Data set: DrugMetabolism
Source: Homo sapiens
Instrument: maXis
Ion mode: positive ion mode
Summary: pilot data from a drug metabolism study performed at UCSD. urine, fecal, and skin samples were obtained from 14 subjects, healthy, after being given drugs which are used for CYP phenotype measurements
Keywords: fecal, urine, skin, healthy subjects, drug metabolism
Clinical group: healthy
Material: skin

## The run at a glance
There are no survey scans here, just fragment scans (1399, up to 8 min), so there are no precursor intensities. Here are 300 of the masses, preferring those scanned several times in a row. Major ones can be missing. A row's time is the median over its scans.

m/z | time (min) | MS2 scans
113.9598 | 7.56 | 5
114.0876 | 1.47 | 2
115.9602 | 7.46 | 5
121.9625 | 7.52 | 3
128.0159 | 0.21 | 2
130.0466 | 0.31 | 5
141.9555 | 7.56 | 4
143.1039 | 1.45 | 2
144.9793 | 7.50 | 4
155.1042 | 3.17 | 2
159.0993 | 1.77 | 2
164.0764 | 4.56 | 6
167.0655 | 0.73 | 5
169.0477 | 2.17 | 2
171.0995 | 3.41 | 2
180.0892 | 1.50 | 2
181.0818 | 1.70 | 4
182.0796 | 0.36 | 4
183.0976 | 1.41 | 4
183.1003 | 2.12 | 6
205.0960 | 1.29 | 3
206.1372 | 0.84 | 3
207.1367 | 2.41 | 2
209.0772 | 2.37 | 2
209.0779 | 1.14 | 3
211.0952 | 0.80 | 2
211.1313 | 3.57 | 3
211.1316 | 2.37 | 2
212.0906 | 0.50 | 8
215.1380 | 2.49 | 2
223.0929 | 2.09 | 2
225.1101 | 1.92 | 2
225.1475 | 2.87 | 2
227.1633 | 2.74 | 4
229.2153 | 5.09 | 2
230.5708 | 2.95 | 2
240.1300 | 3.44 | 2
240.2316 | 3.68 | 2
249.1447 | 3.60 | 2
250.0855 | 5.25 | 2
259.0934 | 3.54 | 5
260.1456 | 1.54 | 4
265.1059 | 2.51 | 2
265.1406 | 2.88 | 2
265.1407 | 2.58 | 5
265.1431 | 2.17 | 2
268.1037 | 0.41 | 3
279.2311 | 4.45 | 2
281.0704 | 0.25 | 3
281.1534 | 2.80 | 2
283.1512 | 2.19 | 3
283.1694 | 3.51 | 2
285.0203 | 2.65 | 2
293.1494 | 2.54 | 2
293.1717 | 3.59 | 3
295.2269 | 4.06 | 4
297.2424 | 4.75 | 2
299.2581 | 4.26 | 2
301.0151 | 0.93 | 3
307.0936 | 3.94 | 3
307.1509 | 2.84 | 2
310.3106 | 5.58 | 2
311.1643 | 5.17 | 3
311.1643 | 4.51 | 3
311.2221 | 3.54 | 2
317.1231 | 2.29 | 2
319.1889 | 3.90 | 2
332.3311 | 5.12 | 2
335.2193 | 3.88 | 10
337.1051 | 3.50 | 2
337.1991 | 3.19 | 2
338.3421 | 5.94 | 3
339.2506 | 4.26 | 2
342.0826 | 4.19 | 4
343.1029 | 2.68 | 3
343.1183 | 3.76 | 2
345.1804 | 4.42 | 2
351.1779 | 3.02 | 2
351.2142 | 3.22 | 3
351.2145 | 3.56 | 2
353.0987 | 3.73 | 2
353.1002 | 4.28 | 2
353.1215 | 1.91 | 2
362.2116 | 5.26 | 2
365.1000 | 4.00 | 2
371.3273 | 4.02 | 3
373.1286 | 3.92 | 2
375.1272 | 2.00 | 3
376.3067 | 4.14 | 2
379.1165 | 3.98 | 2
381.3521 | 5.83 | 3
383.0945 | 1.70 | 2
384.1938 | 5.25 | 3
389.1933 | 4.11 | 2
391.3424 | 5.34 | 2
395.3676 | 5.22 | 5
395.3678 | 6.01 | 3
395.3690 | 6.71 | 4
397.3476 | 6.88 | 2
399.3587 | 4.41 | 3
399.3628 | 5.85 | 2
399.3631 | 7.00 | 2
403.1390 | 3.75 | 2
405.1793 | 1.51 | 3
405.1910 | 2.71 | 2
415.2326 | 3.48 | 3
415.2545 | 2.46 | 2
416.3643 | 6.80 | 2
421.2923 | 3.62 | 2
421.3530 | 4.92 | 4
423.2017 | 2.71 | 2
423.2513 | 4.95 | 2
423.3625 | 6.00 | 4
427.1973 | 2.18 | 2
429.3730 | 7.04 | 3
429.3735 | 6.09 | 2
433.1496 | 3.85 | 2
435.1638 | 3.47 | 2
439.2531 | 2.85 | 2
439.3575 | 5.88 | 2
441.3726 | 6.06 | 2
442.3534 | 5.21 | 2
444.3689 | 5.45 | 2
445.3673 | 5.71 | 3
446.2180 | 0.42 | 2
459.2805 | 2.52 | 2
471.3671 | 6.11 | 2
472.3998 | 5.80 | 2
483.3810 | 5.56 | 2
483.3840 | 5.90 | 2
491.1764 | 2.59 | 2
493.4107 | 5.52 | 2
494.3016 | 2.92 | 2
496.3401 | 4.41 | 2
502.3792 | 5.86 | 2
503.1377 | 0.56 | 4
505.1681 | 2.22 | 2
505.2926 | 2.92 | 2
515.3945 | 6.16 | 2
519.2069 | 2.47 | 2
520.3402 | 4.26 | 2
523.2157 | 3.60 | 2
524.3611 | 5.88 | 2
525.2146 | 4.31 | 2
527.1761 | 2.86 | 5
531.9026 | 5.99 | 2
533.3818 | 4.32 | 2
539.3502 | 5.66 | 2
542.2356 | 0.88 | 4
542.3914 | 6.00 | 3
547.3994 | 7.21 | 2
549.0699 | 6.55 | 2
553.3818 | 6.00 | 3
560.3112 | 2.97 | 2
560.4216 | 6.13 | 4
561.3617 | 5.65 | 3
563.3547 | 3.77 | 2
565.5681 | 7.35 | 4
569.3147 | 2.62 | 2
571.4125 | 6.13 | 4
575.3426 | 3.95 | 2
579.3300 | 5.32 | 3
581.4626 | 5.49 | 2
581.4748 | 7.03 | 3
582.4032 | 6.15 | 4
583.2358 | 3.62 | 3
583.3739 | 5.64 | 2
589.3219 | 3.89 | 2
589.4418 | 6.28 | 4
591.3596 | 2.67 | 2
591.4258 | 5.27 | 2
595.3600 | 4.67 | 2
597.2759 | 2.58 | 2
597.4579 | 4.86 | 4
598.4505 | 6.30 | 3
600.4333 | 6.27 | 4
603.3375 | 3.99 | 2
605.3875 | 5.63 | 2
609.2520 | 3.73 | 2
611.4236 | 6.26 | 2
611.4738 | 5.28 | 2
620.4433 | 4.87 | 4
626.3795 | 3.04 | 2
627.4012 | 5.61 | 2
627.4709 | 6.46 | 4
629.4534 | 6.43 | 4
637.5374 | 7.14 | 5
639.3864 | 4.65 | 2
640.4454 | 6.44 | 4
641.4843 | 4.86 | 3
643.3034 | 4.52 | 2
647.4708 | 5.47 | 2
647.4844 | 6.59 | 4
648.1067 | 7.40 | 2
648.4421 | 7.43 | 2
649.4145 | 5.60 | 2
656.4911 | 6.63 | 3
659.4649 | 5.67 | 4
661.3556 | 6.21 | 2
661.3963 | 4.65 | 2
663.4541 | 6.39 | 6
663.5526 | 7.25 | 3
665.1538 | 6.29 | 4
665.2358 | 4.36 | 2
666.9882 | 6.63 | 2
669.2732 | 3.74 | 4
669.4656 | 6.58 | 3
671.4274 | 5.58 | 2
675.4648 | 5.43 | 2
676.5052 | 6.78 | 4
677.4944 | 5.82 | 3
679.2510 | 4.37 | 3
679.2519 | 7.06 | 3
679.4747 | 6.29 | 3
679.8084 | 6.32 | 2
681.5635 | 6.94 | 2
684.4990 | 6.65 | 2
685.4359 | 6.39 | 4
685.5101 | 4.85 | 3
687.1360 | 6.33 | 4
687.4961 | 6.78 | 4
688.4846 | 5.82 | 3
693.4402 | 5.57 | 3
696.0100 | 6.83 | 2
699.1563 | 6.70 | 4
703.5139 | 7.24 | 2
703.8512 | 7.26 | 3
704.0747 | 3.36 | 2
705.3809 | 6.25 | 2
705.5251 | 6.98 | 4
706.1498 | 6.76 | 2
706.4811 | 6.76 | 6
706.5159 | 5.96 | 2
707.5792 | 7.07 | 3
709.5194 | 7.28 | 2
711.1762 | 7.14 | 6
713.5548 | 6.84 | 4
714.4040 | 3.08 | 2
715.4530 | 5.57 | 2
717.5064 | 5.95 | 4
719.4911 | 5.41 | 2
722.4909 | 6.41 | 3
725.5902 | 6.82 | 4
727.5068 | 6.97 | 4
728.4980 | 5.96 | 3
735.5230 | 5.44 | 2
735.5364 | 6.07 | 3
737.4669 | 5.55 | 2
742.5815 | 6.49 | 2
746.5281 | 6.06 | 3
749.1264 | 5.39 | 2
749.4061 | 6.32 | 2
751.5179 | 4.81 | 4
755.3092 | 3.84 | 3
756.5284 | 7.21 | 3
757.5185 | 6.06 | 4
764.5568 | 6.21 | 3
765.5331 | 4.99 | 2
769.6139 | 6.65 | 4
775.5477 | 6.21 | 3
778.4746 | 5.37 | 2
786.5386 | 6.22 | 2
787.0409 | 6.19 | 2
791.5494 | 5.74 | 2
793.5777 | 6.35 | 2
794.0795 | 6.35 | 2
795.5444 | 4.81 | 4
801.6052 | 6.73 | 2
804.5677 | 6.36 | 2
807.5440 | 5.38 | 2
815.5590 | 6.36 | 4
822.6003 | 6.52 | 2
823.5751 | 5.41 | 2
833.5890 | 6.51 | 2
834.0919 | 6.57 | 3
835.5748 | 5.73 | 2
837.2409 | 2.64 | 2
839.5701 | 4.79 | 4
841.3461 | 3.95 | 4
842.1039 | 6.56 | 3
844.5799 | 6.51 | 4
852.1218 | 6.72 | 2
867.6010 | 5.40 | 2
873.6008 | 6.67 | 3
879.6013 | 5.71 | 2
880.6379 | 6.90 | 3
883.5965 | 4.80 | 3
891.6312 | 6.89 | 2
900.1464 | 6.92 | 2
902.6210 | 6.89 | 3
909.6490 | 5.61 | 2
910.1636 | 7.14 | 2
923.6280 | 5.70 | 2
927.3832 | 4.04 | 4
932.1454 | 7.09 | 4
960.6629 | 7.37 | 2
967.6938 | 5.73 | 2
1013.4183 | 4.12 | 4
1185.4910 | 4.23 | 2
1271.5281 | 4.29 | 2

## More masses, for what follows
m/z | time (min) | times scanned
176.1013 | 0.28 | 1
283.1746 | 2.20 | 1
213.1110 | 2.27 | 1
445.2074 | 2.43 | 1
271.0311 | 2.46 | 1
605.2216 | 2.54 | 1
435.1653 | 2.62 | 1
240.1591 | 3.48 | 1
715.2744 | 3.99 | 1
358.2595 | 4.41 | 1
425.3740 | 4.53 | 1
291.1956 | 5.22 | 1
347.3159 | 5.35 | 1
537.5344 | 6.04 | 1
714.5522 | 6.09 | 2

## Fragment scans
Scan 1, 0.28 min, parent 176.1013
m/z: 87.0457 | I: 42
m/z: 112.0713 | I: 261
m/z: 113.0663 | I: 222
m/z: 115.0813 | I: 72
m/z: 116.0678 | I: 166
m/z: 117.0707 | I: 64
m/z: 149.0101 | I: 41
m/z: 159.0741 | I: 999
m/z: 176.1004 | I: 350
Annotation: Likely Citrulline, NC(=O)NCCCC(N)C(=O)O (C6H13N3O3, [M+H]+). (p = 0.83). Likely class: Carboxylic acids and derivatives. This scan alone may not settle the call.
Structure candidates for C6H13N3O3 [M+H]+, most likely first:
Citrulline, NC(=O)NCCCC(N)C(=O)O (83%)
other (17%)
Assigned peaks:
159.0741: C6H11N2O3+ loss of NH3
176.1004: precursor

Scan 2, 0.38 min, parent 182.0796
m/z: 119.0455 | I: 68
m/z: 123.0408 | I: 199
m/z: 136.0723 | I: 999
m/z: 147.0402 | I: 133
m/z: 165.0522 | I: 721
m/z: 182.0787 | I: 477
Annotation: Neutral formula C9H11NO3 ([M+H]+); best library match Tyrosine, SMILES NC(Cc1ccc(O)cc1)C(=O)O. Belongs to Carboxylic acids and derivatives.
Assigned peaks:
165.0522: C9H9O3+ loss of NH3
182.0787: precursor

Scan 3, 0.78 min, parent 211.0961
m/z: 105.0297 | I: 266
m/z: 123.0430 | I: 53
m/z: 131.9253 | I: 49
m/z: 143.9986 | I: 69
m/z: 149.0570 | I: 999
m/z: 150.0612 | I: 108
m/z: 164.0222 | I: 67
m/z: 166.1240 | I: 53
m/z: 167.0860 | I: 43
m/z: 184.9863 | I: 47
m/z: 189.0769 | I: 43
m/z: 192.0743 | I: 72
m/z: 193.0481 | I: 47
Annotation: Likely 2-(2-Hydroxyethoxy)ethyl benzoate, O=C(OCCOCCO)c1ccccc1 (C11H14O4, [M+H]+). (p = 0.76). Likely class: Benzene and substituted derivatives. This scan alone may not settle the call.
Structure candidates for C11H14O4 [M+H]+, most likely first:
2-(2-Hydroxyethoxy)ethyl benzoate, O=C(OCCOCCO)c1ccccc1 (76%)
other (24%)
Assigned peaks:
123.0430: C7H7O2+ loss of C4H8O2
149.0570: C9H9O2+ loss of C2H6O2

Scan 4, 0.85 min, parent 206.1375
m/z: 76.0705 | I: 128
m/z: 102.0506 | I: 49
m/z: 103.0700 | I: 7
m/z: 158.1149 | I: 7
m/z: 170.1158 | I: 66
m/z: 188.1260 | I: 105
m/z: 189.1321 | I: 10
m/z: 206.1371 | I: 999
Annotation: C9H19NO4, seen as [M+H]+. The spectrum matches Dexpanthenol, CC(C)(CO)C(O)C(=O)NCCCO (MSI level 2). Belongs to Fatty Acyls.
Assigned peaks:
170.1158: C9H16NO2+ loss of 2 H2O
188.1260: C9H18NO3+ loss of H2O
206.1371: precursor

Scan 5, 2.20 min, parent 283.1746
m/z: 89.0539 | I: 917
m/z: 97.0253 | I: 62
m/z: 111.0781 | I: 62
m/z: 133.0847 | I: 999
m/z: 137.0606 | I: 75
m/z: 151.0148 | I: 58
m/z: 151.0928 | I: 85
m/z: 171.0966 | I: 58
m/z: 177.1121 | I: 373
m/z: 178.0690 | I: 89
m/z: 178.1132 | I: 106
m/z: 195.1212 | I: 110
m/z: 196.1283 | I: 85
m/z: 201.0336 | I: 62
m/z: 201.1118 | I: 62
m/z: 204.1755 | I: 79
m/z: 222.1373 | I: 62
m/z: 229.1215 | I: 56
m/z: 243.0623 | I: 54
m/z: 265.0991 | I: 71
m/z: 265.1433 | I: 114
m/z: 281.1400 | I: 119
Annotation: [M+H]+ of C12H26O7; best candidate, uncertain: Hexaethylene glycol, OCCOCCOCCOCCOCCOCCO. (p = 0.56).
Structure candidates for C12H26O7 [M+H]+, most likely first:
Hexaethylene glycol, OCCOCCOCCOCCOCCOCCO (56%)
other (44%)
Assigned peaks:
111.0781: C7H11O+
133.0847: C6H13O3+
177.1121: C8H17O4+
195.1212: C8H19O5+ loss of C4H8O2
201.1118: C10H17O4+

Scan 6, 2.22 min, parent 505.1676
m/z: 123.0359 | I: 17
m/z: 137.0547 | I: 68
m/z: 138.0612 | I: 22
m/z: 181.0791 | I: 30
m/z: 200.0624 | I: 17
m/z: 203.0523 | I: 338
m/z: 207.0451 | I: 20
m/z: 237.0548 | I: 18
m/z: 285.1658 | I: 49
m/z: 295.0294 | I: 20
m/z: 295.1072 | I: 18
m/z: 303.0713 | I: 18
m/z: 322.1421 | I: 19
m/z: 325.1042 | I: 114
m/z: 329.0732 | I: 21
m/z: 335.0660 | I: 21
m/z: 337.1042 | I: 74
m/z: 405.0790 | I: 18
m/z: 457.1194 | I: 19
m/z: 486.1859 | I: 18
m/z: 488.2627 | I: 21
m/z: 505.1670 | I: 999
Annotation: [M+Na]+ of C23H30O11; a weak lead is Hovetrichoside A, COc1cc(C(CO)C(OC2OC(CO)C(O)C(O)C2O)c2ccc(O)c(OC)c2)ccc1O or something close to it. (p = 0.56).
Structure candidates for C23H30O11 [M+Na]+, most likely first:
Hovetrichoside A, COc1cc(C(CO)C(OC2OC(CO)C(O)C(O)C2O)c2ccc(O)c(OC)c2)ccc1O (38%)
other (62%)
Assigned peaks:
137.0547: C6H10NaO2+
207.0451: C5H12NaO7+
295.0294: C9H11O11+
303.0713: C12H15O9+
325.1042: C17H18NaO5+
405.0790: C17H18NaO10+
505.1670: precursor

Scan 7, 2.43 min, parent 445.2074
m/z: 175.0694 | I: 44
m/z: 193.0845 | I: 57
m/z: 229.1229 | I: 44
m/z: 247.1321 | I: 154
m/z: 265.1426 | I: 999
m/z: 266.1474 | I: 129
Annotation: [M+H]+ of C21H32O10; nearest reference C(=CC1(O)C2(C)COC1(C)CC(OC1OC(CO)C(O)C(O)C1O)C2)C(C)=CC(=O)O, or a close isomer. Compound class: Lipids and lipid-like molecules / Prenol lipids.
Assigned peaks:
193.0845: C11H13O3+
229.1229: C15H17O2+
247.1321: C15H19O3+
265.1426: C15H21O4+

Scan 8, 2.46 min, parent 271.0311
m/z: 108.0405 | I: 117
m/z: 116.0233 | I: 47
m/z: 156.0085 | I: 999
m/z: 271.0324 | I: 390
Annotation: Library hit: sulfamethizole; C9H10N4O2S2; [M+H]+; Cc1nnc(NS(=O)(=O)c2ccc(N)cc2)s1. Class: Benzene and substituted derivatives.

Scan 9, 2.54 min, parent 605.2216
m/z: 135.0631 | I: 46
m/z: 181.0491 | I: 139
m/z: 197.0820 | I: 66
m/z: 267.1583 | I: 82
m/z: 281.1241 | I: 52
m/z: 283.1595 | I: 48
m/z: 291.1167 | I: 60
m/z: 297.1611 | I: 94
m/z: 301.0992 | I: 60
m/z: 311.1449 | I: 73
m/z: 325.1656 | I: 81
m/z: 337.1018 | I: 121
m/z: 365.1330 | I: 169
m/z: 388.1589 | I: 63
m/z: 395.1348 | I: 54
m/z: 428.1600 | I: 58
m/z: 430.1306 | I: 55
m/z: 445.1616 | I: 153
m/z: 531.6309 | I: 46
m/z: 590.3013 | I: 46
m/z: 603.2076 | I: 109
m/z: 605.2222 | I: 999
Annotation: [M+Na]+ of C28H38O13; a weak lead is Lyoniresinol 9'-glucoside, COc1cc(C2c3c(cc(OC)c(O)c3OC)CC(CO)C2COC2OC(CO)C(O)C(O)C2O)cc(OC)c1O or something close to it. This scan alone may not settle the call. (p = 0.52).
Assigned peaks:
135.0631: C5H11O4+
181.0491: C9H9O4+
267.1583: C15H23O4+
337.1018: C18H18NaO5+
365.1330: C20H22NaO5+
605.2222: precursor

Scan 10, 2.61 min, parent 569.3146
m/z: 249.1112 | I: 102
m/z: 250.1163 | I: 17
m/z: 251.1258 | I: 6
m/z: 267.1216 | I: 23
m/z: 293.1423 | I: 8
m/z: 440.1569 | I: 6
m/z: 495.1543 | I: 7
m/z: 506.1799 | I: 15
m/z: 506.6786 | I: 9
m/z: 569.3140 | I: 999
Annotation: Likely dodecaethylene glycol, OCCOCCOCCOCCOCCOCCOCCOCCOCCOCCOCCOCCO (C24H50O13, [M+Na]+). (p = 0.77). Likely class: Organooxygen compounds. This ion alone may not settle the call.
Assigned peaks:
249.1112: C14H17O4+
267.1216: C14H19O5+
569.3140: precursor

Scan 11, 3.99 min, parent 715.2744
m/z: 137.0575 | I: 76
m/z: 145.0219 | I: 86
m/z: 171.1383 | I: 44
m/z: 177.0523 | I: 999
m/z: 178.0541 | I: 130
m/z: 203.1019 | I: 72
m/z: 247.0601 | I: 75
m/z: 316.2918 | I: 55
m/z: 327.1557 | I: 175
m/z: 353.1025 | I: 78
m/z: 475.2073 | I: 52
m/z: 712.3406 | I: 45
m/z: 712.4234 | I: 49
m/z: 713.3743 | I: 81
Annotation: [M+H]+ of C40H42O12; best candidate, uncertain: COc1cc(C=CC(=O)OCC(Cc2ccc(O)c(OC)c2)C(COC(=O)C=Cc2ccc(O)c(OC)c2)Cc2ccc(O)c(OC)c2)ccc1O. (p = 0.69). Likely class: Dibenzylbutane lignans.
Structure candidates for C40H42O12 [M+H]+, most likely first:
COc1cc(C=CC(=O)OCC(Cc2ccc(O)c(OC)c2)C(COC(=O)C=Cc2ccc(O)c(OC)c2)Cc2ccc(O)c(OC)c2)ccc1O (69%)
COc1ccc(C=CC(=O)OCC(Cc2ccc(O)c(OC)c2)C(COC(=O)C=Cc2ccc(O)c(OC)c2)Cc2ccc(O)c(OC)c2)cc1O (4%)
other (27%)
Assigned peaks:
137.0575: C8H9O2+
171.1383: C10H19O2+
177.0523: C10H9O3+
247.0601: C13H11O5+
327.1557: C20H23O4+
475.2073: C29H31O6+

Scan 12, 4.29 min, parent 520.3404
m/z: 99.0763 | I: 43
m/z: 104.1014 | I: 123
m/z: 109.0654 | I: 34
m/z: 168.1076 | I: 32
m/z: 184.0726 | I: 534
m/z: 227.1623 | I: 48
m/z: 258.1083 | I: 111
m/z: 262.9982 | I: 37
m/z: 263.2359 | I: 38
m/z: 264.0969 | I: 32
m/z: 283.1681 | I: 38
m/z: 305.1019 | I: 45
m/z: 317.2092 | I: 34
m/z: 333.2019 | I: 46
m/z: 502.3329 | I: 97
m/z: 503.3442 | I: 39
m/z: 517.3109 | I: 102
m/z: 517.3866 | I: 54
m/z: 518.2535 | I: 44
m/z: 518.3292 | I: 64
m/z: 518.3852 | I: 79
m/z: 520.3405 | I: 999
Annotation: A weak lead: LPC 18:2, C26H50NO7P, [M+H]+. (p = 0.58).
Assigned peaks:
109.0654: C7H9O+
227.1623: C13H23O3+
263.2359: C18H31O+
264.0969: C10H19NO5P+
283.1681: C19H23O2+
520.3405: precursor

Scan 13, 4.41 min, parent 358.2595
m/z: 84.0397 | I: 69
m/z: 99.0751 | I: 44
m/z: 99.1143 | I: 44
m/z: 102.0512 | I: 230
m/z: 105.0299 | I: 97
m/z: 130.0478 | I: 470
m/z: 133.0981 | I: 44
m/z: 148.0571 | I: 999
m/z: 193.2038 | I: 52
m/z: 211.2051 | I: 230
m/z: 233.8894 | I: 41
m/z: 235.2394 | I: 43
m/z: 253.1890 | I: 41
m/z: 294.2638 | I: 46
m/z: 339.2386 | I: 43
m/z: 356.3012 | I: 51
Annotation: [M+H]+ of C19H35NO5; a weak lead is 2-(tetradecanoylamino)pentanedioic acid, CCCCCCCCCCCCCC(=O)NC(CCC(=O)O)C(=O)O or something close to it.

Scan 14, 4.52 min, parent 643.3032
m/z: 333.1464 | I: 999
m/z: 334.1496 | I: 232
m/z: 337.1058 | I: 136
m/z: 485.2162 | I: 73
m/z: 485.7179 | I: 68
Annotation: [2M+Na]+ of C20H22O3: Avobenzone, COc1ccc(C(=O)CC(=O)c2ccc(C(C)(C)C)cc2)cc1. (p = 0.91). Likely class: Linear 1,3-diarylpropanoids. This ion alone may not settle the call.
Assigned peaks:
337.1058: C20H17O5+

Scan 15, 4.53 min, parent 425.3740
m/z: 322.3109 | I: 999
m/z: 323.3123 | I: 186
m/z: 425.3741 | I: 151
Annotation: [M+H]+ of C25H48N2O3; a weak lead is CCCCCCCCC=CCCCCCCCC(=O)NCCC[N+](C)(C)CC(=O)[O-] or something close to it. (p = 0.69).
Assigned peaks:
322.3109: C21H40NO+
425.3741: precursor

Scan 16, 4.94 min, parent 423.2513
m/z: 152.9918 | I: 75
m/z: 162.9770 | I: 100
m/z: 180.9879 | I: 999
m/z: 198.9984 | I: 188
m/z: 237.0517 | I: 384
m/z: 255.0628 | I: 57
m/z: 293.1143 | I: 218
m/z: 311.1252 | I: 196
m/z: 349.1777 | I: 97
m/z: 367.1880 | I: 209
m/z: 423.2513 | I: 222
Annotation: Likely dibutyl 2-dibutoxyphosphorylbutanedioate, CCCCOC(=O)CC(C(=O)OCCCC)P(=O)(OCCCC)OCCCC (C20H39O7P, [M+H]+). (p = 0.76).
Structure candidates for C20H39O7P [M+H]+, most likely first:
dibutyl 2-dibutoxyphosphorylbutanedioate, CCCCOC(=O)CC(C(=O)OCCCC)P(=O)(OCCCC)OCCCC (76%)
other (24%)
Assigned peaks:
152.9918: C3H6O5P+
162.9770: C4H4O5P+
180.9879: C4H6O6P+
198.9984: C4H8O7P+
237.0517: C8H14O6P+
255.0628: C8H16O7P+
293.1143: C12H22O6P+
311.1252: C12H24O7P+
349.1777: C16H30O6P+ loss of C4H10O
367.1880: C16H32O7P+ loss of C4H8
423.2513: precursor

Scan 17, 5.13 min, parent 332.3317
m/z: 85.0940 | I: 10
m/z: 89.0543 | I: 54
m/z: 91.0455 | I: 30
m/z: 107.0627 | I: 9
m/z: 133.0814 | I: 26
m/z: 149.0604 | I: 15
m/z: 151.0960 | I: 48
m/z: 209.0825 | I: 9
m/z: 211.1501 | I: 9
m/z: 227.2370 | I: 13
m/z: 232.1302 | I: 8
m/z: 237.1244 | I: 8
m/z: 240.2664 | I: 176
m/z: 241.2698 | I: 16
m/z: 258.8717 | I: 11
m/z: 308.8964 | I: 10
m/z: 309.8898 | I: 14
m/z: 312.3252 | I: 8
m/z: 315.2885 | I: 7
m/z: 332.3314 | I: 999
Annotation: [M]+ of C23H42N: Benzyl-dimethyl-tetradecylammonium, CCCCCCCCCCCCCC[N+](C)(C)Cc1ccccc1, or an isomer much like it. (p = 0.92). Likely class: Benzene and substituted derivatives.
Assigned peaks:
240.2664: C16H34N+ loss of C7H8
332.3314: precursor

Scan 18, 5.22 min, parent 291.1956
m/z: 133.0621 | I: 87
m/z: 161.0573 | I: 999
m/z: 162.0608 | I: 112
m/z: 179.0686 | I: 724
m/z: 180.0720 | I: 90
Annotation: Neutral formula C18H26O3 ([M+H]+); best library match Octinoxate, SMILES CCCCC(CC)COC(=O)C=Cc1ccc(OC)cc1. Stereochemistry is not determined. Class: Phenylpropanoids and polyketides / Cinnamic acids and derivatives.
Assigned peaks:
133.0621: C9H9O+
161.0573: C10H9O2+
179.0686: C10H11O3+

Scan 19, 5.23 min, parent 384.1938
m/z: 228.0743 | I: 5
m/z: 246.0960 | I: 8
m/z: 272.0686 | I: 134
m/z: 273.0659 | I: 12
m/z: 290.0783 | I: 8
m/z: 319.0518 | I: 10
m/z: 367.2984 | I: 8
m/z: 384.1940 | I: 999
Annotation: Likely Octocrylene, CCCCC(CC)COC(=O)C(C#N)=C(c1ccccc1)c1ccccc1 (C24H27NO2, [M+Na]+). (p = 0.72). Likely class: Benzene and substituted derivatives.
Structure candidates for C24H27NO2 [M+Na]+, most likely first:
Octocrylene, CCCCC(CC)COC(=O)C(C#N)=C(c1ccccc1)c1ccccc1 (72%)
octan-2-yl 2-cyano-3,3-diphenylprop-2-enoate, CCCCCCC(C)OC(=O)C(C#N)=C(c1ccccc1)c1ccccc1 (6%)
other (22%)
Assigned peaks:
228.0743: C15H11NNa+
272.0686: C16H11NNaO2+
384.1940: precursor

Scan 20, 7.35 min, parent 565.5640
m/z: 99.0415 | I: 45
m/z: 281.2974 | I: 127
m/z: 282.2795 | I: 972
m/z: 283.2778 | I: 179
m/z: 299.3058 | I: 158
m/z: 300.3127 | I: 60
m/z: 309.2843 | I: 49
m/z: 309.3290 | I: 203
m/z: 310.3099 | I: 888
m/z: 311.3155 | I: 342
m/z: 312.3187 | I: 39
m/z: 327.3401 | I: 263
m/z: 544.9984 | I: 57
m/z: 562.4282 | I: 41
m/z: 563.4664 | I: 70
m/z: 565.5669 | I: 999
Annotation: [M+H]+ of C36H72N2O2; probably N-[2-(hexadecanoylamino)ethyl]octadecanamide, CCCCCCCCCCCCCCCCCC(=O)NCCNC(=O)CCCCCCCCCCCCCCC or a near isomer. (p = 0.74). Likely class: Fatty Acyls. This scan alone may not settle the call.
Assigned peaks:
282.2795: C18H36NO+
299.3058: C18H39N2O+
309.2843: C19H37N2O+
310.3099: C20H40NO+
565.5669: precursor

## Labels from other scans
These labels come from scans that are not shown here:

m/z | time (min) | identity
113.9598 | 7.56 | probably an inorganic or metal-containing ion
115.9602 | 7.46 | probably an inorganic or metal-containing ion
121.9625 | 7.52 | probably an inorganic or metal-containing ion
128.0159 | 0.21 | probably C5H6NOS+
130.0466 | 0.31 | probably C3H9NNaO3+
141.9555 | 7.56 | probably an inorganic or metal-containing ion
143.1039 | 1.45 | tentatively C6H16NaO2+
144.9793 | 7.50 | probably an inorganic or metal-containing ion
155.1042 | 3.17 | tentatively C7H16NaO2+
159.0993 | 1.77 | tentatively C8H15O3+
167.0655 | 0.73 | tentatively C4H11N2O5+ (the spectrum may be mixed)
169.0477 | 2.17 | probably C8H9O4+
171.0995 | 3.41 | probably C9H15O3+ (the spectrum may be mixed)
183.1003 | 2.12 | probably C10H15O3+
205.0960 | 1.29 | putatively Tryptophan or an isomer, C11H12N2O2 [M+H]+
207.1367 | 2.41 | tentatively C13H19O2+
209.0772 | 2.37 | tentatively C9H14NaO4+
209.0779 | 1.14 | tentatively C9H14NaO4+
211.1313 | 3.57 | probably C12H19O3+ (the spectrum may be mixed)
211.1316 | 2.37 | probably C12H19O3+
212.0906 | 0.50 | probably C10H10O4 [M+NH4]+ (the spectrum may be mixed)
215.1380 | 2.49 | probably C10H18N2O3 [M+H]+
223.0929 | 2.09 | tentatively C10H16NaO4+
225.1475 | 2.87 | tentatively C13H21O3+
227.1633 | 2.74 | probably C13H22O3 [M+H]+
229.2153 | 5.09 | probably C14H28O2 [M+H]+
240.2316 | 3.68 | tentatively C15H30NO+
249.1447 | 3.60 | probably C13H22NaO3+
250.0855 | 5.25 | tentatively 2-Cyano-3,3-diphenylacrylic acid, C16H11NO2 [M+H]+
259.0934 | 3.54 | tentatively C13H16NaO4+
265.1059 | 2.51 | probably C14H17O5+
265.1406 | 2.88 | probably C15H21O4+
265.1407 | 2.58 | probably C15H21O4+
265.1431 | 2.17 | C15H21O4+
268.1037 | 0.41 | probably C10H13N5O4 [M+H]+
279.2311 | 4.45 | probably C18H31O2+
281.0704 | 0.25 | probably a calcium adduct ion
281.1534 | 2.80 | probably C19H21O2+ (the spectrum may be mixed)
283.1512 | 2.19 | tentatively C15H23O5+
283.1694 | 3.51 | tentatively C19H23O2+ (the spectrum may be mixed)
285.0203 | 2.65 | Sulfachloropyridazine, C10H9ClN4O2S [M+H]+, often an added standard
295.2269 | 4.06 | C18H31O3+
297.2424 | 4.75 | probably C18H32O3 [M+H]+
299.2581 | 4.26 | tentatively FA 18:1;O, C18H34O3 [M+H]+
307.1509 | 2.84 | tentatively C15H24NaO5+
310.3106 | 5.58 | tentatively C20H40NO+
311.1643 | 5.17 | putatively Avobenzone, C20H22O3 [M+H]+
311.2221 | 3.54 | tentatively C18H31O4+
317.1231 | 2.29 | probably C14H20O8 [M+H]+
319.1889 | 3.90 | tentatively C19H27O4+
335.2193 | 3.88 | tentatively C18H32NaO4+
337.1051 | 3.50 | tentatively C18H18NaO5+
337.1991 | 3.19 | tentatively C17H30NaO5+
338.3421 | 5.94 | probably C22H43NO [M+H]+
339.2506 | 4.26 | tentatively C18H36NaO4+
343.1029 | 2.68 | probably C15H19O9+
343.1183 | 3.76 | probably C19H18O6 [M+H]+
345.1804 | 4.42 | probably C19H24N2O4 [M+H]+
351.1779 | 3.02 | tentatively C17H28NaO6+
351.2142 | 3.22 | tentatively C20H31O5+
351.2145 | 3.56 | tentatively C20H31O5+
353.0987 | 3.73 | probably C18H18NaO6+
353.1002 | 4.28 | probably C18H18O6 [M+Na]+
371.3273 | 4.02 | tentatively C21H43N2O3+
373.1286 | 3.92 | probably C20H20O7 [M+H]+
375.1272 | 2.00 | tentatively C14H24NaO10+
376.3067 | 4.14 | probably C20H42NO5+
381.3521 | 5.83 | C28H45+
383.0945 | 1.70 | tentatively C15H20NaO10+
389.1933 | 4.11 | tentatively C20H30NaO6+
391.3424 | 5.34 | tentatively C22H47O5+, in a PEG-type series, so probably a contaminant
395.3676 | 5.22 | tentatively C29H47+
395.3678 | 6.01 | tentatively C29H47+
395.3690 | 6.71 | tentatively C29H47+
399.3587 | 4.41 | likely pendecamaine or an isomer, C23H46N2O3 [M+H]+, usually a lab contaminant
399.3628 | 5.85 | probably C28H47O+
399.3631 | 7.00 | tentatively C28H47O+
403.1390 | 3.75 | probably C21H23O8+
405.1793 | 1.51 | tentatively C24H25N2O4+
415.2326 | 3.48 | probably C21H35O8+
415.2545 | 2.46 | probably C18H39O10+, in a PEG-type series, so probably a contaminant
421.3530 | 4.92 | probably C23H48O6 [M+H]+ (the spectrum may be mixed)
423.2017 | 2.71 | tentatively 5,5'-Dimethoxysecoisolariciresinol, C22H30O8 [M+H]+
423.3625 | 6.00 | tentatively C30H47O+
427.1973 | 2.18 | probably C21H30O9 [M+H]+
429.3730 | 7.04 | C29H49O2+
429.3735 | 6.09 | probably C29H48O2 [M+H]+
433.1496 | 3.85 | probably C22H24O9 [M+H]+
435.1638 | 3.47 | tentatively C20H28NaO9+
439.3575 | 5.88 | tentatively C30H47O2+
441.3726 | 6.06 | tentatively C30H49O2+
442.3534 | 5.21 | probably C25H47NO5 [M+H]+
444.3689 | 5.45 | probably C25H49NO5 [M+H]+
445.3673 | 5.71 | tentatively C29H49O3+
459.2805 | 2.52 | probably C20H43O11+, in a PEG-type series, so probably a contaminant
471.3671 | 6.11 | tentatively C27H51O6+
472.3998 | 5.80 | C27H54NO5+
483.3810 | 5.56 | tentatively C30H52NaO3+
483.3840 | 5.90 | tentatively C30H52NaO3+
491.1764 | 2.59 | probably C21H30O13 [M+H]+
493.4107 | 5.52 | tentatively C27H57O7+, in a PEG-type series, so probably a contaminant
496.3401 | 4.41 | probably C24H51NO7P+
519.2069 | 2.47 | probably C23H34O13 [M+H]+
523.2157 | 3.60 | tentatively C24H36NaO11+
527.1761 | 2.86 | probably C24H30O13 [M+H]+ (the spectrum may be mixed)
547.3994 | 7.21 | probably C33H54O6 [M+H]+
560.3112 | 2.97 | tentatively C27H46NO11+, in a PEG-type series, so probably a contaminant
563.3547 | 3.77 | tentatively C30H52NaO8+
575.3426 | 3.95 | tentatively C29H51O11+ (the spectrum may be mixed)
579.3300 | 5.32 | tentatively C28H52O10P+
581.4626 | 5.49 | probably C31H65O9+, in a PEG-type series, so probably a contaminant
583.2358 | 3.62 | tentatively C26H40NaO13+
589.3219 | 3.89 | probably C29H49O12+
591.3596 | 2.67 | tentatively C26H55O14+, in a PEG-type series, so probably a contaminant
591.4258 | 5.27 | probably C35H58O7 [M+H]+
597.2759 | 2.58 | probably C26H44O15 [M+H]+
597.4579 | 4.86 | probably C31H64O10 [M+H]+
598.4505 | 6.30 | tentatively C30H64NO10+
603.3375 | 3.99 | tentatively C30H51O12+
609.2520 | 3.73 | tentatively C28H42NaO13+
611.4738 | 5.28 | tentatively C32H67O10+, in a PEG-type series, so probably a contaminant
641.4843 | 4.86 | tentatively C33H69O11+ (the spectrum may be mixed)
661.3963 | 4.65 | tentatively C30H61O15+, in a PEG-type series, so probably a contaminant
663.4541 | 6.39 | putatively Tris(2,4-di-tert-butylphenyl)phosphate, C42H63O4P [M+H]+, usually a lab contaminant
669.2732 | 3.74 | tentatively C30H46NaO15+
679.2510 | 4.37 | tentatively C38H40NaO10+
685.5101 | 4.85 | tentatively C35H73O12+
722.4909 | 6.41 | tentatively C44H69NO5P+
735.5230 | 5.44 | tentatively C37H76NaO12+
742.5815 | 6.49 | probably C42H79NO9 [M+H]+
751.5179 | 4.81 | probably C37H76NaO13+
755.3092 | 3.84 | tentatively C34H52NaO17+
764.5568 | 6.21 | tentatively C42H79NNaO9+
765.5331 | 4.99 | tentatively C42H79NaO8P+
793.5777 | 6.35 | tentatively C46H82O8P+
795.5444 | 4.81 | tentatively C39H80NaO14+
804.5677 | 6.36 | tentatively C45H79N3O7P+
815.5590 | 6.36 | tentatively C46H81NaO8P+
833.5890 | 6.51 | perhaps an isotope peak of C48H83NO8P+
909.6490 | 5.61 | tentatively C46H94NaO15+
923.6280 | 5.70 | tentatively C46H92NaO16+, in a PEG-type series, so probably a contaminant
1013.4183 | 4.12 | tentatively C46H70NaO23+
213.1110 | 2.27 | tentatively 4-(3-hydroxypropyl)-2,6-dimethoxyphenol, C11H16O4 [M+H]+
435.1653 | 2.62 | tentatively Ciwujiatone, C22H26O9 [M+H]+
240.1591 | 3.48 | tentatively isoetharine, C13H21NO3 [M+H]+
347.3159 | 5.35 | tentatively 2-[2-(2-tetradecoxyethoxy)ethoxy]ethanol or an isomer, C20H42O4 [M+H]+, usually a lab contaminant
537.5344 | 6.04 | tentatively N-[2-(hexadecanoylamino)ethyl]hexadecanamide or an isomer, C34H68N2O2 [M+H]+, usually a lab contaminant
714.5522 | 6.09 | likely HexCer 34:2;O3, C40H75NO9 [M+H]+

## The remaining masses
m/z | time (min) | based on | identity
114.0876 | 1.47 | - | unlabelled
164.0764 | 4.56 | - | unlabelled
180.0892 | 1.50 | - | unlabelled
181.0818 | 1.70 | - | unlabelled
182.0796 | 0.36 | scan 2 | putatively Tyrosine, C9H11NO3 [M+H]+
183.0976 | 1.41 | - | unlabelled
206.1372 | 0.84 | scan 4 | putatively Dexpanthenol, C9H19NO4 [M+H]+
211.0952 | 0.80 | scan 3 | likely 2-(2-Hydroxyethoxy)ethyl benzoate, C11H14O4 [M+H]+, usually a lab contaminant
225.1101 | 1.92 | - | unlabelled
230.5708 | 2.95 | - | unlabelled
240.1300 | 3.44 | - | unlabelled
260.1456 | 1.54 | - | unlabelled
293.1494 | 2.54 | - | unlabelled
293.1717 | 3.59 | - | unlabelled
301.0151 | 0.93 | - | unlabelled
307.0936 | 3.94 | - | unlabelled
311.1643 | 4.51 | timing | probably [M+H]+ of the molecule that gives 643.3034 (likely Avobenzone)
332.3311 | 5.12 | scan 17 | Benzyl-dimethyl-tetradecylammonium or an isomer, C23H42N [M]+, usually a lab contaminant
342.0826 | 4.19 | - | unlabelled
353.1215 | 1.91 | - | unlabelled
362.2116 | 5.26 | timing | probably [M+H]+ of the molecule that gives 384.1938 (likely Octocrylene), usually a lab contaminant
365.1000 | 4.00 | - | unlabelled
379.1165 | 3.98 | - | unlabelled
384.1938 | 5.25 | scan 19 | likely Octocrylene, C24H27NO2 [M+Na]+, usually a lab contaminant
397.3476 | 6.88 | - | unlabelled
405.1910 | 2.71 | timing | probably [M+H-H2O]+ of the molecule that gives 423.2017 (tentatively 5,5'-Dimethoxysecoisolariciresinol)
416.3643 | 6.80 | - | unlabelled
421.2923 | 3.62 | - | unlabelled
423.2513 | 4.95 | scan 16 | likely dibutyl 2-dibutoxyphosphorylbutanedioate, C20H39O7P [M+H]+, usually a lab contaminant
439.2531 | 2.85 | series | likely a PEG-type polymer or detergent, in a series 44.026 Da apart in neutral mass
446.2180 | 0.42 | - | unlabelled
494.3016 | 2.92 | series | likely a PEG-type polymer or detergent, in a series 44.026 Da apart in neutral mass
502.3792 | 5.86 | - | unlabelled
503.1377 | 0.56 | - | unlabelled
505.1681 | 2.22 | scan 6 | tentatively Hovetrichoside A or an isomer, C23H30O11 [M+Na]+
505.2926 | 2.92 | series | likely a PEG-type polymer or detergent, in a series 44.026 Da apart in neutral mass
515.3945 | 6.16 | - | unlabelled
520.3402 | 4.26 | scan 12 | tentatively LPC 18:2, C26H50NO7P [M+H]+
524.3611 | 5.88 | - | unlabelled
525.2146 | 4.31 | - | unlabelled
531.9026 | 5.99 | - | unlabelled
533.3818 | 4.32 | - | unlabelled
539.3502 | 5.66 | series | likely a PEG-type polymer or detergent, in a series 44.026 Da apart in neutral mass
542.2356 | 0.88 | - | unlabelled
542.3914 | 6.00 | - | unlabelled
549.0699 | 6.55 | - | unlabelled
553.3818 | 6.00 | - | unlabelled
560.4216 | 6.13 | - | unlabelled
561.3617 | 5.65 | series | likely a PEG-type polymer or detergent, in a series 44.026 Da apart in neutral mass
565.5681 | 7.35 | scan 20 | likely N-[2-(hexadecanoylamino)ethyl]octadecanamide or an isomer, C36H72N2O2 [M+H]+, usually a lab contaminant
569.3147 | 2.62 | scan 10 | likely dodecaethylene glycol, C24H50O13 [M+Na]+, usually a lab contaminant
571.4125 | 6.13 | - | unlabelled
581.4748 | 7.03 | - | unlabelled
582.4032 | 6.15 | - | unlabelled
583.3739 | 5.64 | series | likely a PEG-type polymer or detergent, in a series 44.026 Da apart in neutral mass
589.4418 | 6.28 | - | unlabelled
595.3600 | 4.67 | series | likely a PEG-type polymer or detergent, in a series 44.026 Da apart in neutral mass
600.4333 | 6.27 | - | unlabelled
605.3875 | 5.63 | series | likely a PEG-type polymer or detergent, in a series 44.026 Da apart in neutral mass
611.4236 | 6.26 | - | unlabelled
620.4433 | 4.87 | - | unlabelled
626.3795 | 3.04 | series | likely a PEG-type polymer or detergent, in a series 44.026 Da apart in neutral mass
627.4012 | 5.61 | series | likely a PEG-type polymer or detergent, in a series 44.026 Da apart in neutral mass
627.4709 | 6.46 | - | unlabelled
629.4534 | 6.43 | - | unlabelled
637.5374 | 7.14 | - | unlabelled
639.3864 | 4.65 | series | likely a PEG-type polymer or detergent, in a series 44.026 Da apart in neutral mass
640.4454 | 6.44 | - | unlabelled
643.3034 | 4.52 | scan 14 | likely Avobenzone, C20H22O3 [2M+Na]+
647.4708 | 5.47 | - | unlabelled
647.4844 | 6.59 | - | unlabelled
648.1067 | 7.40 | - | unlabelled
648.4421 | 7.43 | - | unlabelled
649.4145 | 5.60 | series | likely a PEG-type polymer or detergent, in a series 44.026 Da apart in neutral mass
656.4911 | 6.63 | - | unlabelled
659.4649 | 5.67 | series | likely a PEG-type polymer or detergent, in a series 44.026 Da apart in neutral mass
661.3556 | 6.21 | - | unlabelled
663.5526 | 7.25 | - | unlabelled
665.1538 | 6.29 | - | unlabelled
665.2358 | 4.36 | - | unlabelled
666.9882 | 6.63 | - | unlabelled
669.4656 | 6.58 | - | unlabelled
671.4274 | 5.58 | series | likely a PEG-type polymer or detergent, in a series 44.026 Da apart in neutral mass
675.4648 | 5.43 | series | likely a PEG-type polymer or detergent, in a series 44.026 Da apart in neutral mass
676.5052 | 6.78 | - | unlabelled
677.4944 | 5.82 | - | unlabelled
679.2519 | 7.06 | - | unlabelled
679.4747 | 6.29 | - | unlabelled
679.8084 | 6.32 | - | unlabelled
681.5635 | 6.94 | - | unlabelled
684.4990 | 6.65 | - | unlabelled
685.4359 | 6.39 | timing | probably [M+Na]+ of the molecule that gives 663.4541 (putatively Tris(2,4-di-tert-butylphenyl)phosphate), usually a lab contaminant
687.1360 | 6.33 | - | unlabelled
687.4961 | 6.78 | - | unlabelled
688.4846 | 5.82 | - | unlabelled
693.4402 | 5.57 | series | likely a PEG-type polymer or detergent, in a series 44.026 Da apart in neutral mass
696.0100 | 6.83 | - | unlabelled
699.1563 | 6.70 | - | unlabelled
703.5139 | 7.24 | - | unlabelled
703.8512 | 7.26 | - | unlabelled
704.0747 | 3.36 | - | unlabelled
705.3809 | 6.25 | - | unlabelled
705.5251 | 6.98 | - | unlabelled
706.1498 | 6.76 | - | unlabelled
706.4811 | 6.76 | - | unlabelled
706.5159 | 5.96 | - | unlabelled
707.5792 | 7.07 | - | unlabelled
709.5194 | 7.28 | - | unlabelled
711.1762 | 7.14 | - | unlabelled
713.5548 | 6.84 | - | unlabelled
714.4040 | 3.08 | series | likely a PEG-type polymer or detergent, in a series 44.026 Da apart in neutral mass
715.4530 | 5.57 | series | likely a PEG-type polymer or detergent, in a series 44.026 Da apart in neutral mass
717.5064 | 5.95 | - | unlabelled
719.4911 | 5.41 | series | likely a PEG-type polymer or detergent, in a series 44.026 Da apart in neutral mass
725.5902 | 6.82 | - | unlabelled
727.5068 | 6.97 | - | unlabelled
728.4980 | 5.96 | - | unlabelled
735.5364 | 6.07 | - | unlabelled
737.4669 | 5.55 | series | likely a PEG-type polymer or detergent, in a series 44.026 Da apart in neutral mass
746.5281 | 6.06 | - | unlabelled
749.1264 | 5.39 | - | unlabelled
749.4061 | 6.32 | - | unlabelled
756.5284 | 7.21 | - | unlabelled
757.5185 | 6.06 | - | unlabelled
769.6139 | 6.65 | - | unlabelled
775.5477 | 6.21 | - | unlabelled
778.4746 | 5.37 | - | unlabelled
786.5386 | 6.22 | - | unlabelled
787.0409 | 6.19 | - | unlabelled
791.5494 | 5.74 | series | likely a PEG-type polymer or detergent, in a series 44.026 Da apart in neutral mass
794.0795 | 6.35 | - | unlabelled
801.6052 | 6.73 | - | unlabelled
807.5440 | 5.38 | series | likely a PEG-type polymer or detergent, in a series 44.026 Da apart in neutral mass
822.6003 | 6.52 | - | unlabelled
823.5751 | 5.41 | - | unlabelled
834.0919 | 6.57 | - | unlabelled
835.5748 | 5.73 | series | likely a PEG-type polymer or detergent, in a series 44.026 Da apart in neutral mass
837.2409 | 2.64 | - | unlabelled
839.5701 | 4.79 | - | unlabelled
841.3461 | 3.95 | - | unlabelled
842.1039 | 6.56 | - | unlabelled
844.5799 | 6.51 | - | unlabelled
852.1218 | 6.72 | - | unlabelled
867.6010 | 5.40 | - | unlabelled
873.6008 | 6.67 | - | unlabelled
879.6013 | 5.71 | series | likely a PEG-type polymer or detergent, in a series 44.026 Da apart in neutral mass
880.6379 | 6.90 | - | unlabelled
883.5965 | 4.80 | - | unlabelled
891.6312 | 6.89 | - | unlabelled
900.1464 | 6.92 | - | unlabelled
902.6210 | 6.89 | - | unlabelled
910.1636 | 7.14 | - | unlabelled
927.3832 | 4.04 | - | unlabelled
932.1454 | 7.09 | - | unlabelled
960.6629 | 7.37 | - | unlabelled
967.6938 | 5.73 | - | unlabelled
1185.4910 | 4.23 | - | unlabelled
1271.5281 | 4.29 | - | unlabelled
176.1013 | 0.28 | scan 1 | likely Citrulline, C6H13N3O3 [M+H]+
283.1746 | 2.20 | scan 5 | tentatively Hexaethylene glycol, C12H26O7 [M+H]+, usually a lab contaminant
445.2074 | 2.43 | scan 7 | tentatively CC(C=CC1(O)C2(C)COC1(C)CC(OC1OC(CO)C(O)C(O)C1O)C2)=CC(=O)O or an isomer, C21H32O10 [M+H]+
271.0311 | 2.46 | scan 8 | putatively sulfamethizole, C9H10N4O2S2 [M+H]+, often an added standard
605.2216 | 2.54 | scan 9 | tentatively Lyoniresinol 9'-glucoside or an isomer, C28H38O13 [M+Na]+
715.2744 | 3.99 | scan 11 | tentatively COc1cc(C=CC(=O)OCC(Cc2ccc(O)c(OC)c2)C(COC(=O)C=Cc2ccc(O)c(OC)c2)Cc2ccc(O)c(OC)c2)ccc1O, C40H42O12 [M+H]+
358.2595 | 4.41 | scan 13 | tentatively 2-(tetradecanoylamino)pentanedioic acid or an isomer, C19H35NO5 [M+H]+
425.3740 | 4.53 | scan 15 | tentatively CCCCCCCCC=CCCCCCCCC(=O)NCCC[N+](C)(C)CC(=O)[O-] or an isomer, C25H48N2O3 [M+H]+, usually a lab contaminant
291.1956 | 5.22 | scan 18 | putatively Octinoxate, C18H26O3 [M+H]+, usually a lab contaminant

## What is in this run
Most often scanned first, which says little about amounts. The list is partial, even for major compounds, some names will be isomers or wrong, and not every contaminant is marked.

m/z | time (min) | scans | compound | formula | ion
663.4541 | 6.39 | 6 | putatively Tris(2,4-di-tert-butylphenyl)phosphate, usually a lab contaminant | C42H63O4P | [M+H]+
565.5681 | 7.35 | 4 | likely N-[2-(hexadecanoylamino)ethyl]octadecanamide or an isomer, usually a lab contaminant | C36H72N2O2 | [M+H]+
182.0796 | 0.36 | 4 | putatively Tyrosine | C9H11NO3 | [M+H]+
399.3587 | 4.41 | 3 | likely pendecamaine or an isomer, usually a lab contaminant | C23H46N2O3 | [M+H]+
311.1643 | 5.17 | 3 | putatively Avobenzone | C20H22O3 | [M+H]+
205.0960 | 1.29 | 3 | putatively Tryptophan or an isomer | C11H12N2O2 | [M+H]+
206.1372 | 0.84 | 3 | putatively Dexpanthenol | C9H19NO4 | [M+H]+
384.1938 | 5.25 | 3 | likely Octocrylene, usually a lab contaminant | C24H27NO2 | [M+Na]+
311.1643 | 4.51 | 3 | likely Avobenzone | C20H22O3 | probably [M+H]+
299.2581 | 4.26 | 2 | tentatively FA 18:1;O | C18H34O3 | [M+H]+
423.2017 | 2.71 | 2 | tentatively 5,5'-Dimethoxysecoisolariciresinol | C22H30O8 | [M+H]+
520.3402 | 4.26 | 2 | tentatively LPC 18:2 | C26H50NO7P | [M+H]+
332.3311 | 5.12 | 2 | Benzyl-dimethyl-tetradecylammonium or an isomer, usually a lab contaminant | C23H42N | [M]+
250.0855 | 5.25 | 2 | tentatively 2-Cyano-3,3-diphenylacrylic acid | C16H11NO2 | [M+H]+
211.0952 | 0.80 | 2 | likely 2-(2-Hydroxyethoxy)ethyl benzoate, usually a lab contaminant | C11H14O4 | [M+H]+
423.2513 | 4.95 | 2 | likely dibutyl 2-dibutoxyphosphorylbutanedioate, usually a lab contaminant | C20H39O7P | [M+H]+
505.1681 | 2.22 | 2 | tentatively Hovetrichoside A or an isomer | C23H30O11 | [M+Na]+
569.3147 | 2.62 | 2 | likely dodecaethylene glycol, usually a lab contaminant | C24H50O13 | [M+Na]+
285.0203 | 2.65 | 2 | Sulfachloropyridazine, often an added standard | C10H9ClN4O2S | [M+H]+
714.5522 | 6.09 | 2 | likely HexCer 34:2;O3 | C40H75NO9 | [M+H]+
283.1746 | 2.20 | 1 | tentatively Hexaethylene glycol, usually a lab contaminant | C12H26O7 | [M+H]+
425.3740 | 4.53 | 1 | tentatively CCCCCCCCC=CCCCCCCCC(=O)NCCC[N+](C)(C)CC(=O)[O-] or an isomer, usually a lab contaminant | C25H48N2O3 | [M+H]+
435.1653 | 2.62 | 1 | tentatively Ciwujiatone | C22H26O9 | [M+H]+
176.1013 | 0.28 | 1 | likely Citrulline | C6H13N3O3 | [M+H]+
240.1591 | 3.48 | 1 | tentatively isoetharine | C13H21NO3 | [M+H]+
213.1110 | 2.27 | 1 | tentatively 4-(3-hydroxypropyl)-2,6-dimethoxyphenol | C11H16O4 | [M+H]+
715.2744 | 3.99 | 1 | tentatively COc1cc(C=CC(=O)OCC(Cc2ccc(O)c(OC)c2)C(COC(=O)C=Cc2ccc(O)c(OC)c2)Cc2ccc(O)c(OC)c2)ccc1O | C40H42O12 | [M+H]+
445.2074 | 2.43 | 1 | tentatively CC(C=CC1(O)C2(C)COC1(C)CC(OC1OC(CO)C(O)C(O)C1O)C2)=CC(=O)O or an isomer | C21H32O10 | [M+H]+
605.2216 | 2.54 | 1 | tentatively Lyoniresinol 9'-glucoside or an isomer | C28H38O13 | [M+Na]+
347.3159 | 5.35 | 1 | tentatively 2-[2-(2-tetradecoxyethoxy)ethoxy]ethanol or an isomer, usually a lab contaminant | C20H42O4 | [M+H]+
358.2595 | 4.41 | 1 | tentatively 2-(tetradecanoylamino)pentanedioic acid or an isomer | C19H35NO5 | [M+H]+
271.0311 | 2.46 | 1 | putatively sulfamethizole, often an added standard | C9H10N4O2S2 | [M+H]+
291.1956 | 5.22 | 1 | putatively Octinoxate, usually a lab contaminant | C18H26O3 | [M+H]+
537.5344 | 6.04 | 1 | tentatively N-[2-(hexadecanoylamino)ethyl]hexadecanamide or an isomer, usually a lab contaminant | C34H68N2O2 | [M+H]+